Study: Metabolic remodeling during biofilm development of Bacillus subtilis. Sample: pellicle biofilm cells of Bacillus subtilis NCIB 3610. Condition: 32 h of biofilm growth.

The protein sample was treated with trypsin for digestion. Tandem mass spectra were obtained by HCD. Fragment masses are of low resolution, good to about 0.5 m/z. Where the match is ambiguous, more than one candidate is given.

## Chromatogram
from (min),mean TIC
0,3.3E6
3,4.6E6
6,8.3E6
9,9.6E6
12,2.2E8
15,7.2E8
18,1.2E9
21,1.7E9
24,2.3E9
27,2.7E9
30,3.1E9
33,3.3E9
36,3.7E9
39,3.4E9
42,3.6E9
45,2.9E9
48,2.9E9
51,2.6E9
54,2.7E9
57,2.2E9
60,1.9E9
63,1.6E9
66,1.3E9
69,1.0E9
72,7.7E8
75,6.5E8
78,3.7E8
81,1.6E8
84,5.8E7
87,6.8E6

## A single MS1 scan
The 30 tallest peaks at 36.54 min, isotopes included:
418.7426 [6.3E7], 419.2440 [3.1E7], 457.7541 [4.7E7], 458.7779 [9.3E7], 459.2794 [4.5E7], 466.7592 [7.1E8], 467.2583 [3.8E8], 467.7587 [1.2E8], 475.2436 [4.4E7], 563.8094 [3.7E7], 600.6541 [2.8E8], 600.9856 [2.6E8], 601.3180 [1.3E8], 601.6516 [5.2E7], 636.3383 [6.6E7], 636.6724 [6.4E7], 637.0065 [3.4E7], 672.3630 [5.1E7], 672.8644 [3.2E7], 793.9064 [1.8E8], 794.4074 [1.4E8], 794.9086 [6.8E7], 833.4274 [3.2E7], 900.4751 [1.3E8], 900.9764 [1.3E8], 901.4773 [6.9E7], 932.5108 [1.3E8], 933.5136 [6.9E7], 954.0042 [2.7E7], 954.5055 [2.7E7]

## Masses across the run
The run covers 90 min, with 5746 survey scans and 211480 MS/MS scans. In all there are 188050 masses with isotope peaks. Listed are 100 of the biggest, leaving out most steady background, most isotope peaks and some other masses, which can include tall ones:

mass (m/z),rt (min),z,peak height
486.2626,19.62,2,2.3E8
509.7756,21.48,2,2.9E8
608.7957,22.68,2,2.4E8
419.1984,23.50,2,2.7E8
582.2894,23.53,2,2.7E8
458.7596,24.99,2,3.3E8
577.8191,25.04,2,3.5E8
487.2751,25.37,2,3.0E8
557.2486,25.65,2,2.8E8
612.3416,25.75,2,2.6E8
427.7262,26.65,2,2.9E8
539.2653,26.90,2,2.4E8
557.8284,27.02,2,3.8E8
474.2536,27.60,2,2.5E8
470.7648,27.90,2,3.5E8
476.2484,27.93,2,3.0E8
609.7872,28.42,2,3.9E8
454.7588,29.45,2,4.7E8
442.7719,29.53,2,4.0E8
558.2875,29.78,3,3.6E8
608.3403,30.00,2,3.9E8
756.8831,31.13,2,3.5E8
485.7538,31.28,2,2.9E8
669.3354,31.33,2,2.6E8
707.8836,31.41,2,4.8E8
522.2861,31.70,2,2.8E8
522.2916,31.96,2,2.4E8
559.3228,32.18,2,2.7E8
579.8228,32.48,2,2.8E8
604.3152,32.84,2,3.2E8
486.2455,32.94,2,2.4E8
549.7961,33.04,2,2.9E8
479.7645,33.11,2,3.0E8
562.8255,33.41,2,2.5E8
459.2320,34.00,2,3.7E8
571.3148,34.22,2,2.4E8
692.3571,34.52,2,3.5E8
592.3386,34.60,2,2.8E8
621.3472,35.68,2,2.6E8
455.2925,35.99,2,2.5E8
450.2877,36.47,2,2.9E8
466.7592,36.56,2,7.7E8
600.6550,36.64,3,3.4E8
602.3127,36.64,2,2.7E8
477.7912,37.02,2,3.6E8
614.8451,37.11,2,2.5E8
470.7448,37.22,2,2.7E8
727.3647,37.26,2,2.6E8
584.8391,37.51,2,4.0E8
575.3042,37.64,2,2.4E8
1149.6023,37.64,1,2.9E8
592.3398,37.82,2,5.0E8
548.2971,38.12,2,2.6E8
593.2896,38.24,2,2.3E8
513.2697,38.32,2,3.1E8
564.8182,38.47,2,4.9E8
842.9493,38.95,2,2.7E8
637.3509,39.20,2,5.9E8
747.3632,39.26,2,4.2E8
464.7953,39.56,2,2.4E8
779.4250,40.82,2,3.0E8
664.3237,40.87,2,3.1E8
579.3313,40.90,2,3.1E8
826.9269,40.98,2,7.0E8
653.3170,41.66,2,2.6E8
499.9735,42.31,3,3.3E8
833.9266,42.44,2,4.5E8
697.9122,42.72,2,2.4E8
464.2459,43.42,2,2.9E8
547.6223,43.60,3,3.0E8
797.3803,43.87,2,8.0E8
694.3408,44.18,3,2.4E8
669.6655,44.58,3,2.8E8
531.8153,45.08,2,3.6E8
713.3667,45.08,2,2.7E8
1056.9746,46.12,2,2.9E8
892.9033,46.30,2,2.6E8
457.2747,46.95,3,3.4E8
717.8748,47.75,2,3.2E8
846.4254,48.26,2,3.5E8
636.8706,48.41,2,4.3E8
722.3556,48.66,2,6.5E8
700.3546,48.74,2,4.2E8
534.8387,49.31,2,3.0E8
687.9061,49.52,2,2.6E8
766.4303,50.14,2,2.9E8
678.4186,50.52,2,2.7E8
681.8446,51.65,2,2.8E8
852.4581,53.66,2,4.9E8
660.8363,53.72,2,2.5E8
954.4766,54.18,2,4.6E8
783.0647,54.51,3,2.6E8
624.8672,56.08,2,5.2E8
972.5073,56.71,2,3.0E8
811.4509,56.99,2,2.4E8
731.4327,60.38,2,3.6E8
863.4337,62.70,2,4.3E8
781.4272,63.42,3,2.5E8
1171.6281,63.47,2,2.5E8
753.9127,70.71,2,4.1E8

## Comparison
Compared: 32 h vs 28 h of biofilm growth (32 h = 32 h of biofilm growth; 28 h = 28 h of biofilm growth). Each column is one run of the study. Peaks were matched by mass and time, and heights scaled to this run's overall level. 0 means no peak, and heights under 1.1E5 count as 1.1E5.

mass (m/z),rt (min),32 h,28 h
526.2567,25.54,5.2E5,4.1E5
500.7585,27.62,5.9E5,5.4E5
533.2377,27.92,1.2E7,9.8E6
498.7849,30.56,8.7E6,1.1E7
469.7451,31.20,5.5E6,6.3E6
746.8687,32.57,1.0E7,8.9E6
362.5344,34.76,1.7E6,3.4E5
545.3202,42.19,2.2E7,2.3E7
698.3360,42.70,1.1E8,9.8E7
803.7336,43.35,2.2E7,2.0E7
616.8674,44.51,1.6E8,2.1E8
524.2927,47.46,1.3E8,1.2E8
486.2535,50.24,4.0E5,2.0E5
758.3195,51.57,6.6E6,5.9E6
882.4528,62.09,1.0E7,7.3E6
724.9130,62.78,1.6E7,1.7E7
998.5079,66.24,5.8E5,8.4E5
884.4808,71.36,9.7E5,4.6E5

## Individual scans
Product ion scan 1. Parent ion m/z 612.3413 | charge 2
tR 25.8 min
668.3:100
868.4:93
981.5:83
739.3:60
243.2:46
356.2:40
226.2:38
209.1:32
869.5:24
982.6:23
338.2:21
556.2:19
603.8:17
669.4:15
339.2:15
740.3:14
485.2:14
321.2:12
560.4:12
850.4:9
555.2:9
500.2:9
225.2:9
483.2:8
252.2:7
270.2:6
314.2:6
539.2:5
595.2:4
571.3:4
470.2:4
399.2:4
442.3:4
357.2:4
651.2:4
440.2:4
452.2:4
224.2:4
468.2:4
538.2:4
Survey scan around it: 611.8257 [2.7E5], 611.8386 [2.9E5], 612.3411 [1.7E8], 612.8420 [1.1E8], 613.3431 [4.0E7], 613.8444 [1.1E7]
Fragment matches: 500.2 [y4], 571.3 [y5], 668.3 [y6], 739.3 [y7], 868.4 [y8], 981.5 [y9], 555.2 [y10^2], 243.2 [b2], 356.2 [b3], 485.2 [b4], 556.2 [b5], 483.2 [y4-17], 850.4 [y8-18], 225.2 [b2-18], 338.2 [b3-18], 468.2 [b4-17], 538.2 [b5-18], 539.2 [b5-17], 357.2 [b3 13C], 669.4 [y6 13C], 740.3 [y7 13C], 869.5 [y8 13C], 982.6 [y9 13C]
Match: NKLEAPAPIDR (very strong)

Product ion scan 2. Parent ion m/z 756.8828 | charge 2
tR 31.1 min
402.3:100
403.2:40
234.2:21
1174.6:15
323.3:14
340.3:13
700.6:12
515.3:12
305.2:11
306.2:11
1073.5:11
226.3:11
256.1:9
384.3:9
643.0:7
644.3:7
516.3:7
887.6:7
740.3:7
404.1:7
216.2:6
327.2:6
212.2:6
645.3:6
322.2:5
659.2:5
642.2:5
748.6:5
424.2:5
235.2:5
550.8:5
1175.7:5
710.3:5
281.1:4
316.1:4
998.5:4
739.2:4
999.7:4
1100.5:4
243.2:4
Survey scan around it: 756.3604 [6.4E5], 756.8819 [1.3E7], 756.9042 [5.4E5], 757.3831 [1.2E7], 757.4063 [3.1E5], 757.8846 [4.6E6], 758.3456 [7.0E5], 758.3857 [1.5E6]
Fragment matches: 234.2 [y2], 305.2 [y3], 402.3 [y4], 515.3 [y5], 644.3 [y6], 212.2 [b2], 340.3 [b3], 216.2 [y2-18], 384.3 [y4-18], 740.3 [y7-17], 322.2 [b3-18], 323.3 [b3-17], 424.2 [b4-17], 739.2 [b7-17]
Match: NPQTGEEIEIPASK (very strong)

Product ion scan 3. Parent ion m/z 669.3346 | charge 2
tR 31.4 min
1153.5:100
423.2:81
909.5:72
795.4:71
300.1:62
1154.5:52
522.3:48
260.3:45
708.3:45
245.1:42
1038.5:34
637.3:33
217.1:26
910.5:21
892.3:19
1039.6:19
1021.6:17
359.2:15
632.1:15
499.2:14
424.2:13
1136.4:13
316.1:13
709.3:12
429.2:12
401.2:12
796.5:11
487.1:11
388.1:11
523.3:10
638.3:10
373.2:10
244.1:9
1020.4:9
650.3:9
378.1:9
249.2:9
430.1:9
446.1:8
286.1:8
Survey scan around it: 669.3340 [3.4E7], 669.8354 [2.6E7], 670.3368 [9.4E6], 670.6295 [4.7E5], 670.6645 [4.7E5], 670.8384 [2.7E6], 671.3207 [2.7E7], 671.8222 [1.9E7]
Fragment matches: 260.3 [y2], 423.2 [y3], 522.3 [y4], 637.3 [y5], 708.3 [y6], 795.4 [y7], 909.5 [y8], 1038.5 [y9], 1153.5 [y10], 300.1 [b3], 429.2 [b4], 892.3 [y8-17], 1136.4 [y10-17], 401.2 [a4], 424.2 [y3 13C], 523.3 [y4 13C], 638.3 [y5 13C], 709.3 [y6 13C], 796.5 [y7 13C], 910.5 [y8 13C], 1039.6 [y9 13C], 1154.5 [y10 13C]
Match: LADENSADVYLK (very strong)

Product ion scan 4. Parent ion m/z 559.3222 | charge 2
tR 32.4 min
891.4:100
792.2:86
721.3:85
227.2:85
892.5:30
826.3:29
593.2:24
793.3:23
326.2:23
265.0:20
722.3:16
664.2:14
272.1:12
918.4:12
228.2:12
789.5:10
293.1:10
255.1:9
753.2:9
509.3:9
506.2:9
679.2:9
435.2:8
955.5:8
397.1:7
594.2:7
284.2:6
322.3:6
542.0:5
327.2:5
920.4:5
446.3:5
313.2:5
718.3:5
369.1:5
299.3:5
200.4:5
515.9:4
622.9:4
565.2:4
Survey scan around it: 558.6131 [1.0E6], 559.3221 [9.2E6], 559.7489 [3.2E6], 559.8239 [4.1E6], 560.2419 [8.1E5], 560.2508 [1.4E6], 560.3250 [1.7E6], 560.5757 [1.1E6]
Fragment matches: 272.1 [y2], 435.2 [y3], 506.2 [y4], 593.2 [y5], 664.2 [y6], 721.3 [y7], 792.2 [y8], 891.4 [y9], 446.3 [y9^2], 227.2 [b2], 326.2 [b3], 255.1 [y2-17], 369.1 [a4], 594.2 [y5 13C], 722.3 [y7 13C], 793.3 [y8 13C], 892.5 [y9 13C]
Match: LIVAGASAYPR (very strong)

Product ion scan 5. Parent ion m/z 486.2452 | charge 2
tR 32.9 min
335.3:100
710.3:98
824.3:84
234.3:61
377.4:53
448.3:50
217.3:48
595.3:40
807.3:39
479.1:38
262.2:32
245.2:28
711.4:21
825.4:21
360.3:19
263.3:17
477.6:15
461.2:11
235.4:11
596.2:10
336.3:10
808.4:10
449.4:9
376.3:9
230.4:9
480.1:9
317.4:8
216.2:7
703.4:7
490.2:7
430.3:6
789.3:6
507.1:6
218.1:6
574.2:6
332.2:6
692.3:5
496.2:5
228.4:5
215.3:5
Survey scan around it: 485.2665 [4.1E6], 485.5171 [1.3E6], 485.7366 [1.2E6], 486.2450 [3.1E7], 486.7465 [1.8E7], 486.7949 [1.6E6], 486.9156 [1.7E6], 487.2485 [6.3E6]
Fragment matches: 234.3 [y2], 335.3 [y3], 448.3 [y4], 595.3 [y5], 710.3 [y6], 824.3 [y7], 262.2 [b2], 377.4 [b3], 317.4 [y3-18], 430.3 [y4-18], 692.3 [y6-18], 245.2 [b2-17], 360.3 [b3-17], 507.1 [b4-17], 496.2 [a4], 477.6 [prec-18^2], 449.4 [y4 13C], 596.2 [y5 13C], 711.4 [y6 13C]
Match: FNDFITSK (very strong)

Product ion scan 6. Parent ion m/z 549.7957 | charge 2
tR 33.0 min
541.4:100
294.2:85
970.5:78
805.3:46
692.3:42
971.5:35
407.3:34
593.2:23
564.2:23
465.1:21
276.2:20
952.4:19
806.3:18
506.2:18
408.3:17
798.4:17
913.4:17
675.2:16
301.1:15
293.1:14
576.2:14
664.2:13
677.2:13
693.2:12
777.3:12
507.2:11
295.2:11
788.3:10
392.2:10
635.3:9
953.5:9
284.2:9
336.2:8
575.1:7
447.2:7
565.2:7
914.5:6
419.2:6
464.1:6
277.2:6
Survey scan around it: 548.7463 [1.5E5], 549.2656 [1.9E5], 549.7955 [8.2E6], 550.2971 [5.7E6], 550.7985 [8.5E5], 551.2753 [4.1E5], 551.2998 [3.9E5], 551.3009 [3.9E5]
Fragment matches: 294.2 [y2], 407.3 [y3], 506.2 [y4], 635.3 [y5], 798.4 [y6], 913.4 [y7], 970.5 [y8], 301.1 [b3], 464.1 [b4], 593.2 [b5], 692.3 [b6], 805.3 [b7], 952.4 [b8], 276.2 [y2-18], 284.2 [b3-17], 447.2 [b4-17], 575.1 [b5-18], 576.2 [b5-17], 675.2 [b6-17], 788.3 [b7-17], 664.2 [a6], 777.3 [a7], 693.2 [b6 13C], 806.3 [b7 13C], 914.5 [y7 13C], 953.5 [b8 13C], 971.5 [y8 13C]
Match: KGDYEVLFK (very strong)

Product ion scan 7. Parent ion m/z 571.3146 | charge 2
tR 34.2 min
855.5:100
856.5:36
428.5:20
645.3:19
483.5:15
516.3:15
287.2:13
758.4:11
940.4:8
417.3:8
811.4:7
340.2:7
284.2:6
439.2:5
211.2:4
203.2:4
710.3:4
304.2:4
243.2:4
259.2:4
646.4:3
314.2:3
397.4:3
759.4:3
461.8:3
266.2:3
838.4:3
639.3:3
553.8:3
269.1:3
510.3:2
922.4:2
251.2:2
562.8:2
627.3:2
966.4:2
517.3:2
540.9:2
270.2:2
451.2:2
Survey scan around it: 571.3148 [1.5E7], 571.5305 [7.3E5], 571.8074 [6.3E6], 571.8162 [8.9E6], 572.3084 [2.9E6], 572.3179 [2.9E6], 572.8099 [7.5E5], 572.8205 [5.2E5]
Fragment matches: 304.2 [y2], 417.3 [y3], 516.3 [y4], 645.3 [y5], 758.4 [y6], 855.5 [y7], 428.5 [y7^2], 287.2 [b3], 627.3 [y5-18], 483.5 [y8-18^2], 269.1 [b3-18], 259.2 [a3], 517.3 [y4 13C], 646.4 [y5 13C], 759.4 [y6 13C], 856.5 [y7 13C]
Match: TGQPLEVIER (very strong)

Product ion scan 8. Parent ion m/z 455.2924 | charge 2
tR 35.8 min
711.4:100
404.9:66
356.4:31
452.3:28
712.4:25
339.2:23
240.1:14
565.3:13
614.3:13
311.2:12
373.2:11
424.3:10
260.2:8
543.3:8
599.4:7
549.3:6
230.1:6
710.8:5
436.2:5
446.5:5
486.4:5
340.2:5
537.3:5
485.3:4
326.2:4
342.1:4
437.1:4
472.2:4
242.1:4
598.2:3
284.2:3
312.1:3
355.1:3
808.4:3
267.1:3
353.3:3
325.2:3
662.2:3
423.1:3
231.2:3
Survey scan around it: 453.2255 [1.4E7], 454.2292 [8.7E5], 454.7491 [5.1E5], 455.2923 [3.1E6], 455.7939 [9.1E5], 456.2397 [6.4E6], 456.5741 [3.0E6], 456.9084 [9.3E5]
Fragment matches: 260.2 [y2], 373.2 [y3], 472.2 [y4], 543.3 [y5], 614.3 [y6], 711.4 [y7], 356.4 [y7^2], 808.4 [y8], 404.9 [y8^2], 537.3 [b6], 242.1 [y2-18], 339.2 [a4], 712.4 [y7 13C]
Match: TPPAAVLLK (very strong)

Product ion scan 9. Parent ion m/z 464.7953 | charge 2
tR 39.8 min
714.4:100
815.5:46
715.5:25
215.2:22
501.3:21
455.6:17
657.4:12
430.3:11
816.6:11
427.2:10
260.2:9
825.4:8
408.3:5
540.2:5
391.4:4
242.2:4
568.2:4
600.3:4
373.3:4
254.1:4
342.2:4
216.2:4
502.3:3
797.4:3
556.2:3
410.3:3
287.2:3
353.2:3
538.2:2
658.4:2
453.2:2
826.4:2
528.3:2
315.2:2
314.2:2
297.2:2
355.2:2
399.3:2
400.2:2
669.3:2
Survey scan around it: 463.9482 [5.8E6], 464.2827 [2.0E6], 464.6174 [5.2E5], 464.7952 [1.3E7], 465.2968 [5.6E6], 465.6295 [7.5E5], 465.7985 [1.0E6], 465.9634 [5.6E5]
Fragment matches: 260.2 [y2], 373.3 [y3], 430.3 [y4], 501.3 [y5], 600.3 [y6], 657.4 [y7], 714.4 [y8], 815.5 [y9], 408.3 [y9^2], 215.2 [b2], 556.2 [b7], 669.3 [b8], 242.2 [y2-18], 355.2 [y3-18], 797.4 [y9-18], 254.1 [b3-18], 410.3 [b5-18], 538.2 [b7-18], 528.3 [a7], 455.6 [prec-18^2], 502.3 [y5 13C], 658.4 [y7 13C], 715.5 [y8 13C], 816.6 [y9 13C]
Match: LTGGVAGLLK (very strong)

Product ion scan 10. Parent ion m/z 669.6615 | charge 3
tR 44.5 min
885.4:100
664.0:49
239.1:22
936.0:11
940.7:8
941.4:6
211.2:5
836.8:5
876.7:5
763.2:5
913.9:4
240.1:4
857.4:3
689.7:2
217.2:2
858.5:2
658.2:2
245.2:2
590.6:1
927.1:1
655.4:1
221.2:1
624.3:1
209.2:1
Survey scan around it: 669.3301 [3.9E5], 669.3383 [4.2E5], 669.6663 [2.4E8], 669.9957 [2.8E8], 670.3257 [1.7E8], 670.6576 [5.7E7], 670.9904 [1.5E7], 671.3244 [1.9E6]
Fragment matches: 857.4 [y6], 689.7 [y10^2], 763.2 [y11^2], 836.8 [y12^2], 885.4 [y13^2], 936.0 [y14^2], 239.1 [b2], 211.2 [a2], 664.0 [prec-18^3], 858.5 [y6 13C]
Match: HTPFFSNYRPQFYFR (very strong)

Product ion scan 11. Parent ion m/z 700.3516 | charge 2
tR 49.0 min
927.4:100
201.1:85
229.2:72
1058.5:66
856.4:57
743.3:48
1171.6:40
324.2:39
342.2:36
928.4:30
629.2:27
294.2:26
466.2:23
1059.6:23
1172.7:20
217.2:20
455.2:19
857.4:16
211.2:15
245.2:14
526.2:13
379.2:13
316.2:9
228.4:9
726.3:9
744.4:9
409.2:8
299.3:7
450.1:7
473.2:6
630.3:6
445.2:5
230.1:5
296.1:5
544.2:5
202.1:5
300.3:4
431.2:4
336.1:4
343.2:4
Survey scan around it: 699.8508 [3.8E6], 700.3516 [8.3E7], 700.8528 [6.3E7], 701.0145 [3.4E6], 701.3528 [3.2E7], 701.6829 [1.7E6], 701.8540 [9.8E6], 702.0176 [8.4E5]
Fragment matches: 294.2 [y2], 409.2 [y3], 466.2 [y4], 629.2 [y5], 743.3 [y6], 856.4 [y7], 927.4 [y8], 1058.5 [y9], 1171.6 [y10], 229.2 [b2], 342.2 [b3], 473.2 [b4], 544.2 [b5], 726.3 [y6-17], 211.2 [b2-18], 324.2 [b3-18], 455.2 [b4-18], 526.2 [b5-18], 201.1 [a2], 445.2 [a4], 630.3 [y5 13C], 744.4 [y6 13C], 857.4 [y7 13C], 928.4 [y8 13C], 1059.6 [y9 13C], 1172.7 [y10 13C]
Match: EVLMALNYGDFK (very strong)

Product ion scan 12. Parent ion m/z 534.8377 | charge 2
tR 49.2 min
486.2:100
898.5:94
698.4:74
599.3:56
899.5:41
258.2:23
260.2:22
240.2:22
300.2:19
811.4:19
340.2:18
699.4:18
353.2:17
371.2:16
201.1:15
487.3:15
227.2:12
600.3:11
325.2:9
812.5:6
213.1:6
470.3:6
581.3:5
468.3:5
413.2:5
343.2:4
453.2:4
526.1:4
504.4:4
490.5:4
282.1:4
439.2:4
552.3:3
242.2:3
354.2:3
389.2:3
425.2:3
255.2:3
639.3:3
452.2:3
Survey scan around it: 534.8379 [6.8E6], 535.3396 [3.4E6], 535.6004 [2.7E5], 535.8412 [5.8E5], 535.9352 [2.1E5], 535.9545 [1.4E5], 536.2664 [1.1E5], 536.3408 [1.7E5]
Fragment matches: 260.2 [y2], 389.2 [y3], 486.2 [y4], 599.3 [y5], 300.2 [y5^2], 698.4 [y6], 811.4 [y7], 898.5 [y8], 258.2 [b3], 371.2 [b4], 470.3 [b5], 242.2 [y2-18], 468.3 [y4-18], 581.3 [y5-18], 240.2 [b3-18], 353.2 [b4-18], 452.2 [b5-18], 343.2 [a4], 487.3 [y4 13C], 600.3 [y5 13C], 699.4 [y6 13C], 812.5 [y7 13C], 899.5 [y8 13C]
Match: AVSLVLPELK (very strong)

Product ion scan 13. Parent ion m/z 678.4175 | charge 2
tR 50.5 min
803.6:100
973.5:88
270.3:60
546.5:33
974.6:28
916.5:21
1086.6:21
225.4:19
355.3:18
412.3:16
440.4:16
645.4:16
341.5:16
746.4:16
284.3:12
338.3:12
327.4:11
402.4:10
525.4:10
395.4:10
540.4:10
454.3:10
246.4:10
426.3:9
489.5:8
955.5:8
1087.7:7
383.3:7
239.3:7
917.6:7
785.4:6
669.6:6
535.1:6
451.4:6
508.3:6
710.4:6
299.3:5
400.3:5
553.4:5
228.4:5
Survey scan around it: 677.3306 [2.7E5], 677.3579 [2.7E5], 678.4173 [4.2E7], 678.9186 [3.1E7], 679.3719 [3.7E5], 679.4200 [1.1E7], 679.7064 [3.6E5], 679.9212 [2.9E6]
Fragment matches: 246.4 [y2], 402.4 [y4], 489.5 [y5], 546.5 [y6], 645.4 [y7], 746.4 [y8], 803.6 [y9], 916.5 [y10], 973.5 [y11], 1086.6 [y12], 270.3 [b3], 383.3 [b4], 440.4 [b5], 553.4 [b6], 228.4 [y2-18], 327.4 [y3-18], 785.4 [y9-18], 535.1 [y12-18^2], 355.3 [a4], 412.3 [a5], 525.4 [a6], 669.6 [prec-18^2], 917.6 [y10 13C], 974.6 [y11 13C], 1087.7 [y12 13C]
Match: VGLLGLGTVGSGVVK (very strong)

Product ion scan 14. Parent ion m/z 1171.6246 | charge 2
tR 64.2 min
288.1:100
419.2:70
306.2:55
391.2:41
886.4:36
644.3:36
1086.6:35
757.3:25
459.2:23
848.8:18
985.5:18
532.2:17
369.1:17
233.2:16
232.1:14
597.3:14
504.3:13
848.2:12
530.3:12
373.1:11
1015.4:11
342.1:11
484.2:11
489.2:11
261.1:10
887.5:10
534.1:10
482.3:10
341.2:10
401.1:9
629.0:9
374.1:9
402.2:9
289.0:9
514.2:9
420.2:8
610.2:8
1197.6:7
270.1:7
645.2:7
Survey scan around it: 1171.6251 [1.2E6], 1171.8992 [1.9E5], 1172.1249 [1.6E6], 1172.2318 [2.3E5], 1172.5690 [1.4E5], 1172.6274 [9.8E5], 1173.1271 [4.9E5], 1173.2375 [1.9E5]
Fragment matches: 232.1 [y2], 402.2 [y4], 459.2 [y5], 530.3 [y6], 644.3 [y7], 757.3 [y8], 886.4 [y9], 985.5 [y10], 1086.6 [y11], 306.2 [b3], 419.2 [b4], 532.2 [b5], 1015.4 [b10], 1197.6 [y12-17], 288.1 [b3-18], 401.1 [b4-18], 514.2 [b5-18], 391.2 [a4], 504.3 [a5], 420.2 [b4 13C], 645.2 [y7 13C], 887.5 [y9 13C]
Match: GTFIIDPDGVIQTVEINAGGIGR (very strong)

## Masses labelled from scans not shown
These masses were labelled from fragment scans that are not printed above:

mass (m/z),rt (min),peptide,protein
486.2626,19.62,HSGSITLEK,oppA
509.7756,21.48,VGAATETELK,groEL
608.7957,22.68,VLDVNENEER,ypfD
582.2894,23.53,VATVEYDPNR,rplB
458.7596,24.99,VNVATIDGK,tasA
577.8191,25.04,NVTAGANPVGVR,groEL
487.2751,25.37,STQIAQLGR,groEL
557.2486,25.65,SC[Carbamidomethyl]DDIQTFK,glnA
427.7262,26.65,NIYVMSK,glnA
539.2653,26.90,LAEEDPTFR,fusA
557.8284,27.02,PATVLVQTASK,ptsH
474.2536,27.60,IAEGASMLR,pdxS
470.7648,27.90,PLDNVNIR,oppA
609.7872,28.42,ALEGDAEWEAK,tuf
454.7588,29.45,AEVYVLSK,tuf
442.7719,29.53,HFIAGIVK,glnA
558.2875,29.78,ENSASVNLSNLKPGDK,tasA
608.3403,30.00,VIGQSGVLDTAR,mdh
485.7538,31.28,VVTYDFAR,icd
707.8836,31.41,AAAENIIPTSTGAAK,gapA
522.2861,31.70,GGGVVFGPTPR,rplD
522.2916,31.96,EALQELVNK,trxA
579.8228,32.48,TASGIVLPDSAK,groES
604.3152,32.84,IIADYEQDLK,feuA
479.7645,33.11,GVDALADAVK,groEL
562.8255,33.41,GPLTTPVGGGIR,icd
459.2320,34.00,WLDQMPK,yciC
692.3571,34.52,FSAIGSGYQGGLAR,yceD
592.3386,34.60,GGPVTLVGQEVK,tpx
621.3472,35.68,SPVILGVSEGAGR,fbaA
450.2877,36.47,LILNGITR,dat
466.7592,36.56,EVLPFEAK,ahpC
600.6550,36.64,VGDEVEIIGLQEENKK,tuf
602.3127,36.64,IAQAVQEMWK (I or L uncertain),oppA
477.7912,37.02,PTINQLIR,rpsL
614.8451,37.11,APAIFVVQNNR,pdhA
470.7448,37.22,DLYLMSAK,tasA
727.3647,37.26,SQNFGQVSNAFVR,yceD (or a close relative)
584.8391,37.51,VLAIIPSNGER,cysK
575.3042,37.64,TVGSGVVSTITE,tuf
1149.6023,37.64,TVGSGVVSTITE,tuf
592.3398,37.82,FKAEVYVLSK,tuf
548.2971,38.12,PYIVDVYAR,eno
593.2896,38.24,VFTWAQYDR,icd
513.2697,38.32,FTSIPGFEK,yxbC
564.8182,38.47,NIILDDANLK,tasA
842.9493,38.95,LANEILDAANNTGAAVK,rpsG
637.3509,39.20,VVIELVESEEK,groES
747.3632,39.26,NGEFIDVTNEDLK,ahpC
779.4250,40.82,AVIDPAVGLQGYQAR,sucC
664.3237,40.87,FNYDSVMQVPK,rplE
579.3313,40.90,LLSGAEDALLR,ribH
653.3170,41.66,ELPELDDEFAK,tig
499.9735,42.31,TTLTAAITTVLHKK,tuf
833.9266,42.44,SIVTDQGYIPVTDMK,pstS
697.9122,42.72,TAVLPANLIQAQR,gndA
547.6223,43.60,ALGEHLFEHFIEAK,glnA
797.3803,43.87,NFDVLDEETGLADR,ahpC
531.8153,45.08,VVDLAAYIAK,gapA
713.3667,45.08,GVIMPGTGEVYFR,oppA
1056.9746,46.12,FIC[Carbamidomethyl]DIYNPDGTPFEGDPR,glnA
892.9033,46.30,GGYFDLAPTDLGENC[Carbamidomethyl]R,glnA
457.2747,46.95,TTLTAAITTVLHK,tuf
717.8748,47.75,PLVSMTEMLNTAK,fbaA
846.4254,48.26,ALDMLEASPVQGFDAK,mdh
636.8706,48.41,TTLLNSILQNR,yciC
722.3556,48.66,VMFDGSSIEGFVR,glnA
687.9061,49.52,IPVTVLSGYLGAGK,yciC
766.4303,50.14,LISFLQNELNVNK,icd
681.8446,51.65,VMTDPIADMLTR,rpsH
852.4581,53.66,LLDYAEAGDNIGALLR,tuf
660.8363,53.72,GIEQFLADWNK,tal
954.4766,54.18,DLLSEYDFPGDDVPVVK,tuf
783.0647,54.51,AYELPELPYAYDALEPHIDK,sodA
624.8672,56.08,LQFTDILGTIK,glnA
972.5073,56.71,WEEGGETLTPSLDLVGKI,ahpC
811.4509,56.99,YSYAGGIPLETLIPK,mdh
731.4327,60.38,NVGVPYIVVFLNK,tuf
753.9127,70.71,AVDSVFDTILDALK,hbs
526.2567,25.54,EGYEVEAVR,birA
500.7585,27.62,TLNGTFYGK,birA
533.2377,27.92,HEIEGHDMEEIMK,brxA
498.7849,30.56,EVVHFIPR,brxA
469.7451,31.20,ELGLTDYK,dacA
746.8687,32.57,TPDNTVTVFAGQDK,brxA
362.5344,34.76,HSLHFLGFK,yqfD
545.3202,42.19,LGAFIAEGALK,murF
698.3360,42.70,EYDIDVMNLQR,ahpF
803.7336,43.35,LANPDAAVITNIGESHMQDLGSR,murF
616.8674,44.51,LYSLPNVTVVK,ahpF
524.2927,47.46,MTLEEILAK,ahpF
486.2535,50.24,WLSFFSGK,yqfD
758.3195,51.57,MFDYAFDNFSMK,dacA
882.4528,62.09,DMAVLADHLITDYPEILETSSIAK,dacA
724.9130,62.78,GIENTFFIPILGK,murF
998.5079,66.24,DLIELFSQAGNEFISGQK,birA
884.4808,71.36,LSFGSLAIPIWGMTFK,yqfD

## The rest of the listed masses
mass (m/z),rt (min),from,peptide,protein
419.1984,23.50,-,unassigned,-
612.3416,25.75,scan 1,NKLEAPAPIDR,glnA
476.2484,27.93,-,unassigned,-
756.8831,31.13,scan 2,NPQTGEEIEIPASK,hbs
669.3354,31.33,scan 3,LADENSADVYLK,cysK
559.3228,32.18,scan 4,LIVAGASAYPR,glyA
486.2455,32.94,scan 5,FNDFITSK,ribH
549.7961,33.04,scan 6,KGDYEVLFK,appA
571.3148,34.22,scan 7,TGQPLEVIER,clpP
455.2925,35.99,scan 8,TPPAAVLLK,rplK
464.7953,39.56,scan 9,LTGGVAGLLK,pdhD
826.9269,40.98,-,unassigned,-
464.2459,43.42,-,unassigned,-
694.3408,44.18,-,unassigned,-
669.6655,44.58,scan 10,HTPFFSNYRPQFYFR,tuf
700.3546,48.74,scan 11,EVLMALNYGDFK,tasA
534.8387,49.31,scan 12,AVSLVLPELK,gapA
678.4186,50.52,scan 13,VGLLGLGTVGSGVVK,hom
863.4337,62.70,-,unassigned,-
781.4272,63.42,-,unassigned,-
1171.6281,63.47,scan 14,GTFIIDPDGVIQTVEINAGGIGR,ahpC

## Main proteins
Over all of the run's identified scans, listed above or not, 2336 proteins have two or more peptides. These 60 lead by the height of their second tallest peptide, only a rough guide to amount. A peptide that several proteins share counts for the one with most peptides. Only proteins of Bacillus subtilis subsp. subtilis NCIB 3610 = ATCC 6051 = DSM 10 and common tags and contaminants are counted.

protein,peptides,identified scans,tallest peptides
"Alkyl hydroperoxide reductase C (ahpC, P80239)",41,694,8.0E8 7.7E8 4.2E8
"Glutamine synthetase (glnA, P12425)",93,1010,6.5E8 5.2E8 4.0E8
"Elongation factor Tu (tuf, P33166)",97,1880,5.0E8 4.9E8 4.7E8
"Major biofilm matrix component (tasA, P54507)",34,909,4.9E8 4.2E8 3.6E8
"Zinc chaperone YciC (yciC, P94400)",47,571,4.3E8 3.7E8 2.6E8
"Glyceraldehyde-3-phosphate dehydrogenase 1 (gapA, P09124)",52,426,4.8E8 3.6E8 3.0E8
"Malate dehydrogenase (mdh, P49814)",38,491,3.9E8 3.5E8 2.4E8
"DNA-binding protein HU 1 (hbs, P08821)",23,256,4.1E8 3.5E8 2.0E8
"Chaperonin GroEL (groEL, P28598)",71,1714,3.5E8 3.0E8 3.0E8
"Isocitrate dehydrogenase [NADP] (icd, P39126)",52,142,2.9E8 2.9E8 2.5E8
"Co-chaperonin GroES (groES, P28599)",12,65,5.9E8 2.8E8 1.4E8
"Oligopeptide-binding protein OppA (oppA, P24141)",95,406,3.5E8 2.7E8 2.7E8
"Cysteine synthase (cysK, P37887)",54,486,4.0E8 2.6E8 2.2E8
"General stress protein 16U (yceD, P80875)",23,202,3.5E8 2.6E8 1.9E8
"Probable fructose-bisphosphate aldolase (fbaA, P13243)",36,164,3.2E8 2.6E8 1.6E8
"Ketol-acid reductoisomerase (NADP(+)) (ilvC, P37253)",41,381,2.9E8 2.4E8 2.1E8
"6,7-dimethyl-8-ribityllumazine synthase (ribH, P11998)",17,120,3.1E8 2.4E8 1.7E8
"Large ribosomal subunit protein uL5 (rplE, P12877)",25,109,3.1E8 2.4E8 1.9E8
"Transaldolase (tal, P19669)",32,327,2.5E8 2.3E8 2.1E8
"Iron-uptake system-binding protein (feuA, P40409)",46,295,3.2E8 2.3E8 1.8E8
"Pyruvate dehydrogenase E1 component subunit alpha (pdhA, P21881)",40,223,2.5E8 2.3E8 1.4E8
"Thioredoxin (trxA, P14949)",13,113,2.4E8 2.3E8 1.9E8
"Phosphate-binding protein PstS (pstS, P46338)",49,414,4.5E8 2.2E8 1.9E8
"Trigger factor (tig, P80698)",44,271,2.6E8 2.2E8 1.9E8
"Succinate--CoA ligase [ADP-forming] subunit beta (sucC, P80886)",46,207,3.0E8 2.2E8 2.0E8
"Large ribosomal subunit protein bL12 (rplL, P02394)",17,141,3.0E8 2.2E8 2.1E8
"Elongation factor G (fusA, P80868)",77,752,2.4E8 2.1E8 1.8E8
"Small ribosomal subunit protein bS1 homolog (ypfD, P38494)",53,250,2.4E8 2.1E8 1.5E8
"Large ribosomal subunit protein uL11 (rplK, Q06796)",13,50,2.5E8 2.1E8 1.3E8
"5-methyltetrahydropteroyltriglutamate--homocysteine methyltransferase (metE, P80877)",96,455,2.2E8 2.0E8 1.9E8
"Pyridoxal 5'-phosphate synthase subunit PdxS (pdxS, P37527)",37,383,2.5E8 2.0E8 1.8E8
"Citrate synthase 2 (citZ, P39120)",33,129,2.1E8 2.0E8 1.6E8
"Uncharacterized protein YxbC (yxbC, P46327)",33,289,3.1E8 1.9E8 1.2E8
"Elongation factor Ts (tsf, P80700)",37,258,2.2E8 1.9E8 1.7E8
"Dihydrolipoyl dehydrogenase (pdhD, P21880)",46,244,2.4E8 1.9E8 1.8E8
"Large ribosomal subunit protein uL1 (rplA, Q06797)",22,215,2.3E8 1.9E8 1.5E8
"ATP synthase subunit alpha (atpA, P37808)",41,145,2.5E8 1.9E8 1.9E8
"Transketolase (tkt, P45694)",64,432,2.1E8 1.8E8 1.8E8
"Superoxide dismutase [Mn] (sodA, P54375)",32,215,2.6E8 1.8E8 1.5E8
"Flotillin-like protein FloA (floA, P54466)",34,193,1.9E8 1.8E8 1.8E8
"Oligopeptide-binding protein AppA (appA, P42061)",41,151,2.9E8 1.8E8 1.7E8
"Small ribosomal subunit protein bS6 (rpsF, P21468)",17,87,2.3E8 1.8E8 3.9E7
"Small ribosomal subunit protein uS7 (rpsG, P21469)",19,51,2.7E8 1.8E8 1.6E8
"Homoserine dehydrogenase (hom, P19582)",37,188,2.7E8 1.7E8 1.1E8
"6-phosphogluconate dehydrogenase, NADP(+)-dependent, decarboxylating (gndA, P80859)",58,175,2.4E8 1.7E8 1.6E8
"Small ribosomal subunit protein uS2 (rpsB, P21464)",32,108,1.8E8 1.7E8 1.6E8
"Foldase protein PrsA (prsA, P24327)",38,79,1.9E8 1.7E8 1.6E8
"ATP synthase subunit beta (atpD, P37809)",48,322,2.3E8 1.6E8 1.6E8
"Small ribosomal subunit protein uS5 (rpsE, P21467)",25,152,1.9E8 1.6E8 9.4E7
"High-affinity zinc uptake system protein ZnuA (znuA, O34966)",40,138,2.2E8 1.6E8 1.4E8
"Iron-sulfur cluster assembly protein SufD (sufD, O32165)",45,137,1.6E8 1.6E8 1.4E8
"Large ribosomal subunit protein uL2 (rplB, P42919)",35,113,2.7E8 1.6E8 1.3E8
"Small ribosomal subunit protein uS3 (rpsC, P21465)",40,91,2.3E8 1.6E8 1.3E8
"Thiol peroxidase (tpx, P80864)",18,55,2.8E8 1.6E8 1.0E8
"Large ribosomal subunit protein uL13 (rplM, P70974)",16,47,2.1E8 1.6E8 1.1E8
"Succinate--CoA ligase [ADP-forming] subunit alpha (sucD, P80865)",27,169,2.5E8 1.5E8 1.3E8
"Uncharacterized protein YfmG (yfmG, O34722)",47,146,1.7E8 1.5E8 1.2E8
"3-oxo-glucose-6-phosphate:glutamate aminotransferase (ntdA, O07566)",48,131,1.9E8 1.5E8 1.3E8
"Large ribosomal subunit protein uL6 (rplF, P46898)",17,108,2.2E8 1.5E8 1.3E8
"Isochorismatase (dhbB, P45743)",28,94,2.0E8 1.5E8 1.0E8

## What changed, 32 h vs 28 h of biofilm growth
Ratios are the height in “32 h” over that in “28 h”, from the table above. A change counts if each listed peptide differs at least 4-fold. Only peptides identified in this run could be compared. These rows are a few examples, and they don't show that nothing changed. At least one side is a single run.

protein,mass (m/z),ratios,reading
"Uncharacterized protein YqfD (yqfD, P54469)","362.5344, 884.4808, 486.2535","5, 2.1, 2",not clearly different
"Bacilliredoxin BrxA (brxA, P54170)","533.2377, 746.8687, 498.7849","1.2, 1.1, 0.79",not clearly different
"D-alanyl-D-alanine carboxypeptidase DacA (dacA, P08750)","882.4528, 758.3195, 469.7451","1.4, 1.1, 0.87",not clearly different
"Bifunctional ligase/repressor BirA (birA, P0CI75)","500.7585, 998.5079, 526.2567","1.1, 0.69, 1.3",not clearly different
"NADH dehydrogenase (ahpF, P42974)","616.8674, 524.2927, 698.3360","0.76, 1.1, 1.1",not clearly different
"UDP-N-acetylmuramoyl-tripeptide--D-alanyl-D-alanine ligase (murF, P96613)","545.3202, 803.7336, 724.9130","0.96, 1.1, 0.94",not clearly different

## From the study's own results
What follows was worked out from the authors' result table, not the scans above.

Proteome of Bacillus subtilis NCIB 3610 pellicle biofilm at 32 hours compared with 8 hours (1 to 349 of 1049)

Pellicle biofilms of the undomesticated Bacillus subtilis strain NCIB 3610 were collected at 8 and 32 hours. Whole-pellicle protein extracts were compared by label-free mass spectrometry. By 32 hours the biofilm is mature and nutrient-limited, and a subset of cells enters sporulation.

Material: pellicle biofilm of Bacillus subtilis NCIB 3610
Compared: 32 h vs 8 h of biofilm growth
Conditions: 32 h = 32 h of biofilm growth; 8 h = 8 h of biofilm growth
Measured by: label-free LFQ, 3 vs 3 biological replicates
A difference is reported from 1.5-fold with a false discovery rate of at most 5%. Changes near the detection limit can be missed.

Of 2473 proteins compared, 528 were higher and 521 lower in “32 h” than in “8 h”.

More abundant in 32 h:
gene name,description,fold,replicates agreeing,q
folE2,GTP cyclohydrolase FolE2,210×,3/3,0.004
yrpE,Probable metal-binding protein YrpE,150×,3/3,0.007
yurO,Uncharacterized ABC transporter extracellular-binding protein YurO,120×,3/3,0.002
ntdA,3-oxo-glucose-6-phosphate:glutamate aminotransferase,110×,3/3,0.0009
cypX,Pulcherriminic acid synthase,100×,3/3,0.01
phoB,Alkaline phosphatase 3,95×,3/3,0.02
ntdB,Kanosamine-6-phosphate phosphatase,91×,3/3,0.0009
ntdC,Glucose-6-phosphate 3-dehydrogenase,86×,3/3,0.003
sdpR,Transcriptional repressor SdpR,74×,3/3,0.0005
yxnB,Uncharacterized protein YxnB,66×,3/3,0.004
yrpD,Uncharacterized protein YrpD,64×,3/3,0.003
tagC,Putative major teichoic acid biosynthesis protein C,64×,3/3,0.0003
znuA,High-affinity zinc uptake system protein ZnuA,60×,3/3,0.0003
estA,Lipase EstA,54×,3/3,0.0009
pchR,HTH-type transcriptional regulator PchR,54×,3/3,0.003
asnH,Asparagine synthetase [glutamine-hydrolyzing] 2,52×,3/3,0.0005
yvmC,Cyclo(L-leucyl-L-leucyl) synthase,48×,3/3,0.05
tenI,Thiazole tautomerase,46×,3/3,0.0009
thiD,Hydroxymethylpyrimidine/phosphomethylpyrimidine kinase,43×,3/3,0.0002
safA,SpoIVD-associated factor A,41×,3/3,0.03
xylA,Xylose isomerase,40×,3/3,0.002
thiO,Glycine oxidase,40×,3/3,0.001
yxbA,Uncharacterized protein YxbA,38×,3/3,0.0002
tuaF,Teichuronic acid biosynthesis protein TuaF,35×,3/3,0.02
ycgJ,Uncharacterized methyltransferase YcgJ,34×,3/3,0.02
qdoI,"Quercetin 2,3-dioxygenase",33×,3/3,0.004
glcD,Glycolate oxidase subunit GlcD,32×,3/3,0.002
acoA,"Acetoin:2,6-dichlorophenolindophenol oxidoreductase subunit alpha",30×,3/3,0.009
bglC,Aryl-phospho-beta-D-glucosidase BglC,29×,3/3,0.004
tuaG,Putative teichuronic acid biosynthesis glycosyltransferase TuaG,29×,3/3,0.004
yhjG,Uncharacterized aromatic compound monooxygenase YhjG,28×,3/3,0.03
yobO,Putative phage-related protein YobO,27×,3/3,0.0004
tuaD,UDP-glucose 6-dehydrogenase TuaD,27×,3/3,0.01
yciC,Zinc chaperone YciC,25×,3/3,0.002
thiG,Thiazole synthase,24×,3/3,0.0004
yciB,"Putative L,D-transpeptidase YciB",24×,3/3,0.0005
rpmE2,Large ribosomal subunit protein bL31B,24×,3/3,0.0005
yqgH,Probable ABC transporter permease protein YqgH,24×,3/3,0.02
bpr,Bacillopeptidase F,23×,3/3,0.0005
yxbB,Uncharacterized protein YxbB,23×,3/3,0.0005
alsS,Acetolactate synthase,23×,3/3,0.01
dacF,D-alanyl-D-alanine carboxypeptidase DacF,23×,2/2,0.04
frlD,Fructosamine kinase FrlD,22×,3/3,0.003
racA,Chromosome-anchoring protein RacA,21×,2/2,0.03
pstS,Phosphate-binding protein PstS,21×,3/3,0.008
yorB,SPbeta prophage-derived uncharacterized protein YorB,21×,3/3,0.01
tenA,Aminopyrimidine aminohydrolase,21×,3/3,0.0005
thiC,Phosphomethylpyrimidine synthase,21×,3/3,0.005
frlB,Fructosamine deglycase FrlB,20×,3/3,0.003
yhcN,Probable spore germination lipoprotein YhcN,18×,3/3,0.008
yfmG,Uncharacterized protein YfmG,18×,3/3,0.006
bslA,Biofilm-surface layer protein A,18×,3/3,0.003
yxaL,Uncharacterized protein YxaL,17×,3/3,0.03
ydzF,Uncharacterized HTH-type transcriptional regulator YdzF,16×,3/3,0.02
skfC,Sporulation-killing factor biosynthesis protein SkfC,16×,3/3,0.003
yxbC,Uncharacterized protein YxbC,16×,3/3,0.0005
xylB,Xylulose kinase,16×,3/3,0.003
ykoF,Putative HMP/thiamine-binding protein YkoF,16×,3/3,0.001
xynB,Beta-xylosidase,15×,3/3,0.002
opuBC,Choline-binding protein,15×,3/3,0.01
ybfG,Uncharacterized protein YbfG,14×,3/3,0.0007
xkdM,Phage-like element PBSX protein XkdM,14×,3/3,0.003
veg,Protein Veg,13×,3/3,0.04
ybfO,Putative hydrolase YbfO,13×,3/3,0.003
ybfP,Uncharacterized HTH-type transcriptional regulator YbfP,13×,3/3,0.004
isp,Major intracellular serine protease,12×,3/3,0.003
abf2,Intracellular exo-alpha-L-arabinofuranosidase 2,12×,3/3,0.007
acoB,"Acetoin:2,6-dichlorophenolindophenol oxidoreductase subunit beta",11×,3/3,0.02
dhaS,Putative aldehyde dehydrogenase DhaS,11×,3/3,0.0003
yjzH,Uncharacterized protein YjzH,11×,3/3,0.005
pstB1,Phosphate import ATP-binding protein PstB 1,11×,3/3,0.01
bsdC,Phenolic acid decarboxylase,10×,3/3,0.002
lcfA,Long-chain-fatty-acid--CoA ligase,10×,3/3,0.002
xkdK,Phage-like element PBSX protein XkdK,10×,3/3,0.02
ycbJ,Uncharacterized protein YcbJ,10×,3/3,0.0002
nagZ,Beta-hexosaminidase,9.9×,3/3,0.003
yurJ,Uncharacterized ABC transporter ATP-binding protein YurJ,9.7×,3/3,0.02
yqgI,Probable ABC transporter permease protein YqgI,9.1×,3/3,0.04
rpsN2,Small ribosomal subunit protein uS14A,9.1×,3/3,0.002
ytzE,Uncharacterized HTH-type transcriptional regulator YtzE,8.5×,2/2,0.005
alsD,Alpha-acetolactate decarboxylase,8.5×,3/3,0.006
dhbA,"2,3-dihydro-2,3-dihydroxybenzoate dehydrogenase",8.5×,3/3,0.002
mmgF,2-methylisocitrate lyase,8.3×,3/3,0.02
fadA,3-ketoacyl-CoA thiolase,8.2×,3/3,0.01
yxbD,Uncharacterized protein YxbD,8.2×,3/3,0.0006
dppA,D-aminopeptidase,8.1×,3/3,0.002
yddJ,Uncharacterized protein YddJ,7.8×,3/3,0.0005
cutI,Copper-binding protein CutI,7.6×,3/3,0.0004
ptsG,PTS system glucose-specific EIICBA component,7.5×,3/3,0.0004
pstB2,Phosphate import ATP-binding protein PstB 2,7.4×,3/3,0.01
ybdZ,Uncharacterized protein YbdZ,7.2×,3/3,0.003
ykoD,Putative HMP/thiamine import ATP-binding protein YkoD,7.1×,3/3,0.003
nfeD1,Membrane protein NfeD1b,7×,3/3,0.001
ycbU,Uncharacterized aminotransferase YcbU,7×,3/3,0.0005
racX,Broad specificity amino-acid racemase RacX,7×,3/3,0.0005
kduD,2-dehydro-3-deoxy-D-gluconate 5-dehydrogenase,6.9×,3/3,0.0002
floT,Flotillin-like protein FloT,6.9×,3/3,0.0009
yqaC,Uncharacterized protein YqaC,6.7×,3/3,0.003
kduI,4-deoxy-L-threo-5-hexosulose-uronate ketol-isomerase,6.7×,3/3,0.0001
amiN,Amicoumacin kinase,6.6×,3/3,0.0005
ylmB,N-formyl-4-amino-5-aminomethyl-2-methylpyrimidine deformylase,6.6×,3/3,0.002
yokH,SPbeta prophage-derived uncharacterized protein YokH,6.6×,3/3,0.006
cutJ,Copper transport protein CutJ,6.5×,3/3,0.0005
yokD,SPbeta prophage-derived aminoglycoside N(3')-acetyltransferase-like protein YokD,6.4×,3/3,0.0005
acoC,Dihydrolipoyllysine-residue acetyltransferase component of acetoin cleaving system,6.4×,3/3,0.02
fhuD,Iron(3+)-hydroxamate-binding protein FhuD,6.3×,3/3,0.004
dinB,Protein DinB,6.3×,3/3,0.0006
rapH,Response regulator aspartate phosphatase H,6.2×,3/3,0.0007
hmoA,Heme-degrading monooxygenase HmoA,6.2×,3/3,0.0003
cotA,Laccase,6.1×,3/3,0.02
znuC,High-affinity zinc uptake system ATP-binding protein ZnuC,6.1×,3/3,0.0005
ycgT,Ferredoxin--NADP reductase 1,6.1×,3/3,0.003
xkdN,Phage-like element PBSX protein XkdN,6×,3/3,0.01
fadH,"Probable 2,4-dienoyl-CoA reductase [(2E)-enoyl-CoA-producing]",6×,3/3,0.003
dppE,Dipeptide-binding protein DppE,6×,3/3,0.003
yycN,Uncharacterized N-acetyltransferase YycN,5.9×,3/3,0.0009
floA,Flotillin-like protein FloA,5.7×,3/3,0.0002
pbpE,Penicillin-binding protein 4*,5.6×,3/3,0.0005
ureB,Urease subunit beta,5.6×,3/3,0.007
fadN,Probable 3-hydroxyacyl-CoA dehydrogenase,5.5×,3/3,0.02
maeN,Na(+)-malate symporter,5.5×,2/2,0.03
glxK,Glycerate kinase,5.5×,3/3,0.0005
yqfB,Membrane protein YqfB,5.4×,3/3,0.005
pcp,Pyrrolidone-carboxylate peptidase,5.4×,3/3,0.0005
yisT,Uncharacterized protein YisT,5.4×,3/3,0.002
ykfC,Gamma-D-glutamyl-L-lysine dipeptidyl-peptidase,5.3×,3/3,0.001
ykuP,Probable flavodoxin 2,5.3×,3/3,0.009
yfmK,Uncharacterized N-acetyltransferase YfmK,5.3×,3/3,0.0009
ctaD,Cytochrome c oxidase subunit 1,5.2×,3/3,0.02
ykfB,L-Ala-D/L-Glu epimerase,5.1×,3/3,0.003
fadE,Probable acyl-CoA dehydrogenase,5.1×,3/3,0.01
skfE,SkfA peptide export ATP-binding protein SkfE,4.9×,3/3,0.02
yvgL,Putative ABC transporter substrate-binding lipoprotein YvgL,4.8×,3/3,0.002
dhbE,"2,3-dihydroxybenzoate-AMP ligase",4.8×,3/3,0.003
ntdR,NTD biosynthesis operon regulator NtdR,4.8×,3/3,0.0004
hfq,RNA-binding protein Hfq,4.8×,3/3,0.002
pnbA,Para-nitrobenzyl esterase,4.8×,3/3,0.0005
yvkC,Uncharacterized phosphotransferase YvkC,4.8×,3/3,0.02
dhbF,Dimodular nonribosomal peptide synthase,4.8×,3/3,0.004
ureC,Urease subunit alpha,4.8×,3/3,0.01
ytaP,Putative hydrolase YtaP,4.7×,3/3,0.02
ydaF,Putative ribosomal N-acetyltransferase YdaF,4.6×,3/3,0.001
ydjP,AB hydrolase superfamily protein YdjP,4.6×,3/3,0.0006
proH,Pyrroline-5-carboxylate reductase 1,4.5×,2/2,0.01
dhbB,Isochorismatase,4.5×,3/3,0.002

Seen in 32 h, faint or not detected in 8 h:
gene name,description,replicates detected
cotB,Spore coat protein B,3/3
cotG,Spore coat protein G,3/3
yurM,Probable ABC transporter permease protein YurM,3/3
yvmA,Uncharacterized MFS-type transporter YvmA,3/3
sspA,"Small, acid-soluble spore protein A",3/3
ybdN,Uncharacterized protein YbdN,3/3
nprE,Bacillolysin,3/3
yydF,Putative exported peptide YydF,3/3
yyaH,Uncharacterized protein YyaH,3/3
xlyA,N-acetylmuramoyl-L-alanine amidase XlyA,3/3
gdh,Glucose 1-dehydrogenase,3/3
yodI,Uncharacterized protein YodI,3/3
cotW,Spore coat protein W,3/3
ybdO,Uncharacterized protein YbdO,3/3
ykuS,UPF0180 protein YkuS,3/3
spoIIE,Stage II sporulation protein E,3/3
yhaX,Stress response protein YhaX,3/3
cotX,Spore coat protein X,3/3
ynzH,Uncharacterized protein YnzH,3/3
xynD,Arabinoxylan arabinofuranohydrolase,3/3
tuaA,Putative undecaprenyl-phosphate N-acetylgalactosaminyl 1-phosphate transferase,3/3
coxA,Sporulation cortex protein CoxA,3/3
yxiO,Uncharacterized MFS-type transporter YxiO,3/3
ywfA,Uncharacterized MFS-type transporter YwfA,3/3
cotJA,Protein CotJA,3/3
ypeB,Sporulation protein YpeB,3/3
yhfN,Uncharacterized metalloprotease YhfN,3/3
lrgB,Antiholin-like protein LrgB,3/3
yitP,Uncharacterized protein YitP,3/3
yutG,Uncharacterized protein YutG,3/3
yxeE,Protein YxeE,3/3
mmgA,Acetyl-CoA acetyltransferase,3/3
ykvO,Uncharacterized oxidoreductase YkvO,3/3
licC,Lichenan permease IIC component,3/3
spoIVFA,Stage IV sporulation protein FA,3/3
xlyB,N-acetylmuramoyl-L-alanine amidase XlyB,3/3

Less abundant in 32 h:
gene name,protein name,fold,replicates agreeing,q
ldh,L-lactate dehydrogenase,190×,3/3,0.002
yoaE,Probable oxidoreductase YoaE,130×,3/3,0.005
zur,Zinc-specific metallo-regulatory protein,66×,3/3,0.002
lytF,Peptidoglycan endopeptidase LytF,52×,3/3,0.0002
ydhK,Uncharacterized protein YdhK,30×,3/3,0.0001
cypC,Fatty-acid peroxygenase,28×,3/3,0.01
lytB,Amidase enhancer,26×,2/2,0.0004
gspA,General stress protein A,26×,3/3,0.005
csbD,Stress response protein CsbD,25×,3/3,0.01
copA,Copper-exporting P-type ATPase,25×,3/3,0.0001
pgdS,Gamma-DL-glutamyl hydrolase,25×,2/2,0.003
flhP,Flagellar hook-basal body complex protein FlhP,25×,2/2,0.0005
yvyC,Uncharacterized protein YvyC,24×,3/3,0.002
yjgC,Probable oxidoreductase YjgC,24×,3/3,0.0007
yjgD,Uncharacterized protein YjgD,24×,2/2,0.0005
yerD,Glutamate synthase large subunit-like protein YerD,23×,2/2,0.0007
ygxB,Uncharacterized protein YgxB,22×,3/3,0.003
ykgA,Uncharacterized protein YkgA,19×,3/3,0.007
cadA,"Cadmium, zinc and cobalt-transporting ATPase",19×,3/3,0.0002
ribR,RNA-binding riboflavin kinase RibR,17×,2/2,0.02
hag,Flagellin,16×,3/3,0.006
rpmE,Large ribosomal subunit protein bL31,16×,3/3,0.0001
epsE,Putative glycosyltransferase EpsE,16×,2/2,0.04
mtaB,Threonylcarbamoyladenosine tRNA methylthiotransferase MtaB,15×,3/3,0.008
aldX,Putative aldehyde dehydrogenase AldX,15×,2/2,0.007
lutA,Lactate utilization protein A,15×,2/2,0.0005
motB,Motility protein B,14×,3/3,0.008
yqaR,Uncharacterized protein YqaR,14×,2/2,0.005
yoaB,Putative transporter YoaB,14×,3/3,0.0009
yoxC,Uncharacterized protein YoxC,12×,3/3,0.003
yvyF,Uncharacterized protein YvyF,12×,2/2,0.0005
ycdF,Glucose 1-dehydrogenase 2,12×,3/3,0.0003
flgL,Flagellar hook-associated protein 3,11×,3/3,0.005
pyrK,"Dihydroorotate dehydrogenase B (NAD(+)), electron transfer subunit",11×,3/3,0.0002
penP,Beta-lactamase,11×,3/3,0.006
lytC,N-acetylmuramoyl-L-alanine amidase LytC,10×,3/3,0.02
yxkC,Uncharacterized protein YxkC,10×,3/3,0.0008
treA,Trehalose-6-phosphate hydrolase,10×,3/3,0.004
yflT,General stress protein 17M,9.8×,3/3,0.002
fliP,Flagellar biosynthetic protein FliP,9.8×,2/2,0.001
ywzC,UPF0741 protein YwzC,9.8×,2/2,0.002
sumT,Uroporphyrinogen-III C-methyltransferase,9.7×,2/2,0.006
yvaQ,Putative sensory transducer protein YvaQ,9.7×,3/3,0.009
yhdF,Uncharacterized oxidoreductase YhdF,9.5×,2/2,0.007
ysnF,Stress response protein YsnF,9×,3/3,0.01
flhF,Flagellar biosynthesis protein FlhF,9×,3/3,0.0006
csbB,Putative glycosyltransferase CsbB,8.9×,2/2,0.001
tlpB,Methyl-accepting chemotaxis protein TlpB,8.8×,3/3,0.04
ydbD,Manganese catalase,8.7×,3/3,0.002
fliS,Flagellar secretion chaperone FliS,8.6×,2/2,0.01
yvbI,Uncharacterized protein YvbI,8.6×,3/3,0.0004
mcpC,Methyl-accepting chemotaxis protein McpC,8.5×,3/3,0.0003
motA,Motility protein A,8.4×,3/3,0.002
yfhF,Epimerase family protein YfhF,8.1×,3/3,0.0006
purF,Amidophosphoribosyltransferase,8×,3/3,0.0009
gamP,PTS system glucosamine-specific EIICBA component,7.9×,3/3,0.0002
yxaB,General stress protein 30,7.7×,3/3,0.003
ltaS1,Lipoteichoic acid synthase 1,7.7×,3/3,0.02
dnaG,DNA primase,7.6×,3/3,0.02
hemAT,Heme-based aerotactic transducer HemAT,7.5×,3/3,0.0005
sufU,Zinc-dependent sulfurtransferase SufU,7.4×,3/3,0.0002
ygaE,UPF0421 protein YgaE,7.4×,2/2,0.005
trhP1,tRNA hydroxylation protein P1,7.3×,3/3,0.008
tcyN,L-cystine import ATP-binding protein TcyN,7.3×,3/3,0.02
rlmCD,23S rRNA (uracil-C(5))-methyltransferase RlmCD,7.2×,3/3,0.007
gamA,Glucosamine-6-phosphate deaminase 2,7×,3/3,0.001
yxbG,Uncharacterized oxidoreductase YxbG,7×,3/3,0.006
ybgF,Uncharacterized amino acid permease YbgF,7×,3/3,0.002
flgG,Flagellar basal-body rod protein FlgG,6.9×,3/3,0.006
cheV,Chemotaxis protein CheV,6.9×,3/3,0.002
rsbRD,RsbT co-antagonist protein RsbRD,6.8×,3/3,0.02
mcpB,Methyl-accepting chemotaxis protein McpB,6.7×,3/3,0.003
yccF,Uncharacterized protein YccF,6.5×,3/3,0.02
ydaT,Uncharacterized protein YdaT,6.3×,3/3,0.01
srfAC,Surfactin synthase subunit 3,6.3×,3/3,0.002
cheC,CheY-P phosphatase CheC,6.3×,2/2,0.003
udk,Uridine kinase,6.3×,3/3,0.0005
katE,Catalase-2,6.2×,3/3,0.0002
mcpA,Methyl-accepting chemotaxis protein McpA,6.2×,3/3,0.002
ydaE,Probable D-lyxose ketol-isomerase,6.1×,2/2,0.04
flgK,Flagellar hook-associated protein 1,5.8×,3/3,0.008
srfAA,Surfactin synthase subunit 1,5.8×,3/3,0.003
mtrA,Methylthioribose transporter,5.7×,2/2,0.002
yfmT,Benzaldehyde dehydrogenase YfmT,5.7×,3/3,0.002
trpE,Anthranilate synthase component 1,5.6×,3/3,0.0002
yxaF,Uncharacterized HTH-type transcriptional regulator YxaF,5.6×,3/3,0.0009
carA,Carbamoyl phosphate synthase arginine-specific small chain,5.6×,3/3,0.0005
tcyL,L-cystine transport system permease protein TcyL,5.5×,3/3,0.006
srfAB,Surfactin synthase subunit 2,5.3×,3/3,0.002
cdd,Cytidine deaminase,5.3×,3/3,0.004
pyrD,"Dihydroorotate dehydrogenase B (NAD(+)), catalytic subunit",5.1×,3/3,0.004
cheW,Chemotaxis protein CheW,5.1×,3/3,0.005
iolG,Inositol 2-dehydrogenase/D-chiro-inositol 3-dehydrogenase,5.1×,3/3,0.007
ypvA,Probable ATP-dependent helicase YpvA,5.1×,3/3,0.0007
yvyG,Uncharacterized protein YvyG,5×,2/2,0.02
cheB,Protein-glutamate methylesterase/protein-glutamine glutaminase,5×,2/2,0.0006
rapF,Regulatory protein RapF,5×,3/3,0.008
yvrE,Putative sugar lactone lactonase YvrE,4.9×,3/3,0.001
rlmN,Probable dual-specificity RNA methyltransferase RlmN,4.8×,3/3,0.002
rapC,Regulatory protein RapC,4.8×,3/3,0.002
iolI,Inosose isomerase,4.8×,3/3,0.002
mutM,Formamidopyrimidine-DNA glycosylase,4.8×,3/3,0.001
pbpA,Penicillin-binding protein 2A,4.8×,3/3,0.001
yfmS,Putative sensory transducer protein YfmS,4.7×,3/3,0.003
moeB,Molybdopterin-synthase adenylyltransferase,4.7×,3/3,0.003
yxeN,Probable amino-acid permease protein YxeN,4.6×,3/3,0.004
srfAD,Surfactin synthase thioesterase subunit,4.5×,3/3,0.004
iolJ,6-phospho-5-dehydro-2-deoxy-D-gluconate aldolase,4.5×,3/3,0.002
tdk,Thymidine kinase,4.5×,2/2,0.003
fliL,Flagellar protein FliL,4.5×,3/3,0.004
flhO,Flagellar hook-basal body complex protein FlhO,4.5×,3/3,0.004
ypuI,Uncharacterized protein YpuI,4.4×,3/3,0.005
ykuT,Uncharacterized MscS family protein YkuT,4.4×,3/3,0.007
glpQ,Glycerophosphodiester phosphodiesterase,4.4×,3/3,0.006
yhxD,Uncharacterized oxidoreductase YhxD,4.3×,3/3,0.0006
cpaA,Putative Na(+)/H(+) antiporter YjbQ,4.3×,2/2,0.003
yfiV,Uncharacterized HTH-type transcriptional regulator YfiV,4.3×,3/3,0.002
trhP2,tRNA hydroxylation protein P2,4.3×,3/3,0.002
nusB,Transcription antitermination protein NusB,4.2×,3/3,0.004
rnmV,Ribonuclease M5,4.2×,2/2,0.003
ykyA,Uncharacterized lipoprotein YkyA,4.2×,2/2,0.03
mtlF,Mannitol-specific phosphotransferase enzyme IIA component,4.2×,3/3,0.01
ugtP,Processive diacylglycerol beta-glucosyltransferase,4.1×,3/3,0.008
coaX,Type III pantothenate kinase,4.1×,3/3,0.001
sigD,RNA polymerase sigma-D factor,4.1×,3/3,0.01
yrrT,Uncharacterized methyltransferase YrrT,4×,3/3,0.002
yrvJ,Putative N-acetylmuramoyl-L-alanine amidase YrvJ,4×,3/3,0.006
yjcP,Uncharacterized protein YjcP,4×,3/3,0.008
fliY,Flagellar motor switch phosphatase FliY,4×,3/3,0.01
ycgE,Uncharacterized HTH-type transcriptional regulator YcgE,3.9×,3/3,0.01
aldY,Putative aldehyde dehydrogenase AldY,3.9×,3/3,0.002
speA,Arginine decarboxylase,3.8×,3/3,0.002
ohrB,Organic hydroperoxide resistance protein OhrB,3.8×,3/3,0.0005
cheA,Chemotaxis protein CheA,3.8×,3/3,0.004
iolH,Protein IolH,3.7×,3/3,0.001
fdhD,Sulfur carrier protein FdhD,3.7×,2/2,0.007
aimA,Glutamate/serine transporter AimA,3.7×,3/3,0.01
rsmA,Ribosomal RNA small subunit methyltransferase A,3.6×,3/3,0.003
adhA,Probable formaldehyde dehydrogenase AdhA,3.6×,2/2,0.03
yfkA,Putative protein YfkA,3.6×,3/3,0.02
yclM,Aspartokinase 3,3.6×,3/3,0.002
ywdH,Putative aldehyde dehydrogenase YwdH,3.6×,3/3,0.003
copZ,Copper chaperone CopZ,3.6×,3/3,0.004
ydfF,Uncharacterized HTH-type transcriptional regulator YdfF,3.6×,3/3,0.04

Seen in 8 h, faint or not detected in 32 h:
gene name,protein,replicates detected
epr,Minor extracellular protease Epr,3/3
csbC,Probable metabolite transport protein CsbC,3/3
yyaE,Probable oxidoreductase YyaE,3/3
narH,Nitrate reductase beta chain,3/3
corA,Magnesium transport protein CorA,3/3
yvcD,TPR repeat-containing protein YvcD,3/3
lytG,Exo-glucosaminidase LytG,3/3
treP,PTS system trehalose-specific EIIBC component,3/3
lctP,L-lactate permease,3/3
yqhB,UPF0053 protein YqhB,3/3
fliZ,Flagellar biosynthetic protein FliZ,3/3
ybcH,Uncharacterized protein YbcH,3/3
sdhC,Succinate dehydrogenase cytochrome b558 subunit,3/3
degR,Regulatory protein DegR,3/3
yvdA,Putative carbonic anhydrase YvdA,3/3
ybxI,Probable beta-lactamase YbxI,3/3
ycnB,Uncharacterized MFS-type transporter YcnB,3/3
mtlR,Transcriptional regulator MtlR,3/3
uptA,Undecaprenyl phosphate transporter A,3/3
natA,ABC transporter ATP-binding protein NatA,3/3
yxdK,Sensor histidine kinase YxdK,3/3
menA,"1,4-dihydroxy-2-naphthoate octaprenyltransferase",3/3
ywcC,Uncharacterized HTH-type transcriptional regulator YwcC,3/3
cwlQ,Bifunctional muramidase/lytic transglycosylase CwlQ,3/3

L-lactate dehydrogenase drops sharply and the lactate permease LctP is not detected at 32 hours, while the acetoin-catabolism protein AcoA increases. The pulcherriminic acid synthase CypX and the cyclodipeptide synthase YvmC, which together make the iron chelator pulcherrimin, rise strongly, along with the kanosamine-producing NtdABC enzymes. The spore proteins CotB, CotG and SspA are detected only at 32 hours, reflecting sporulating cells within the mature biofilm.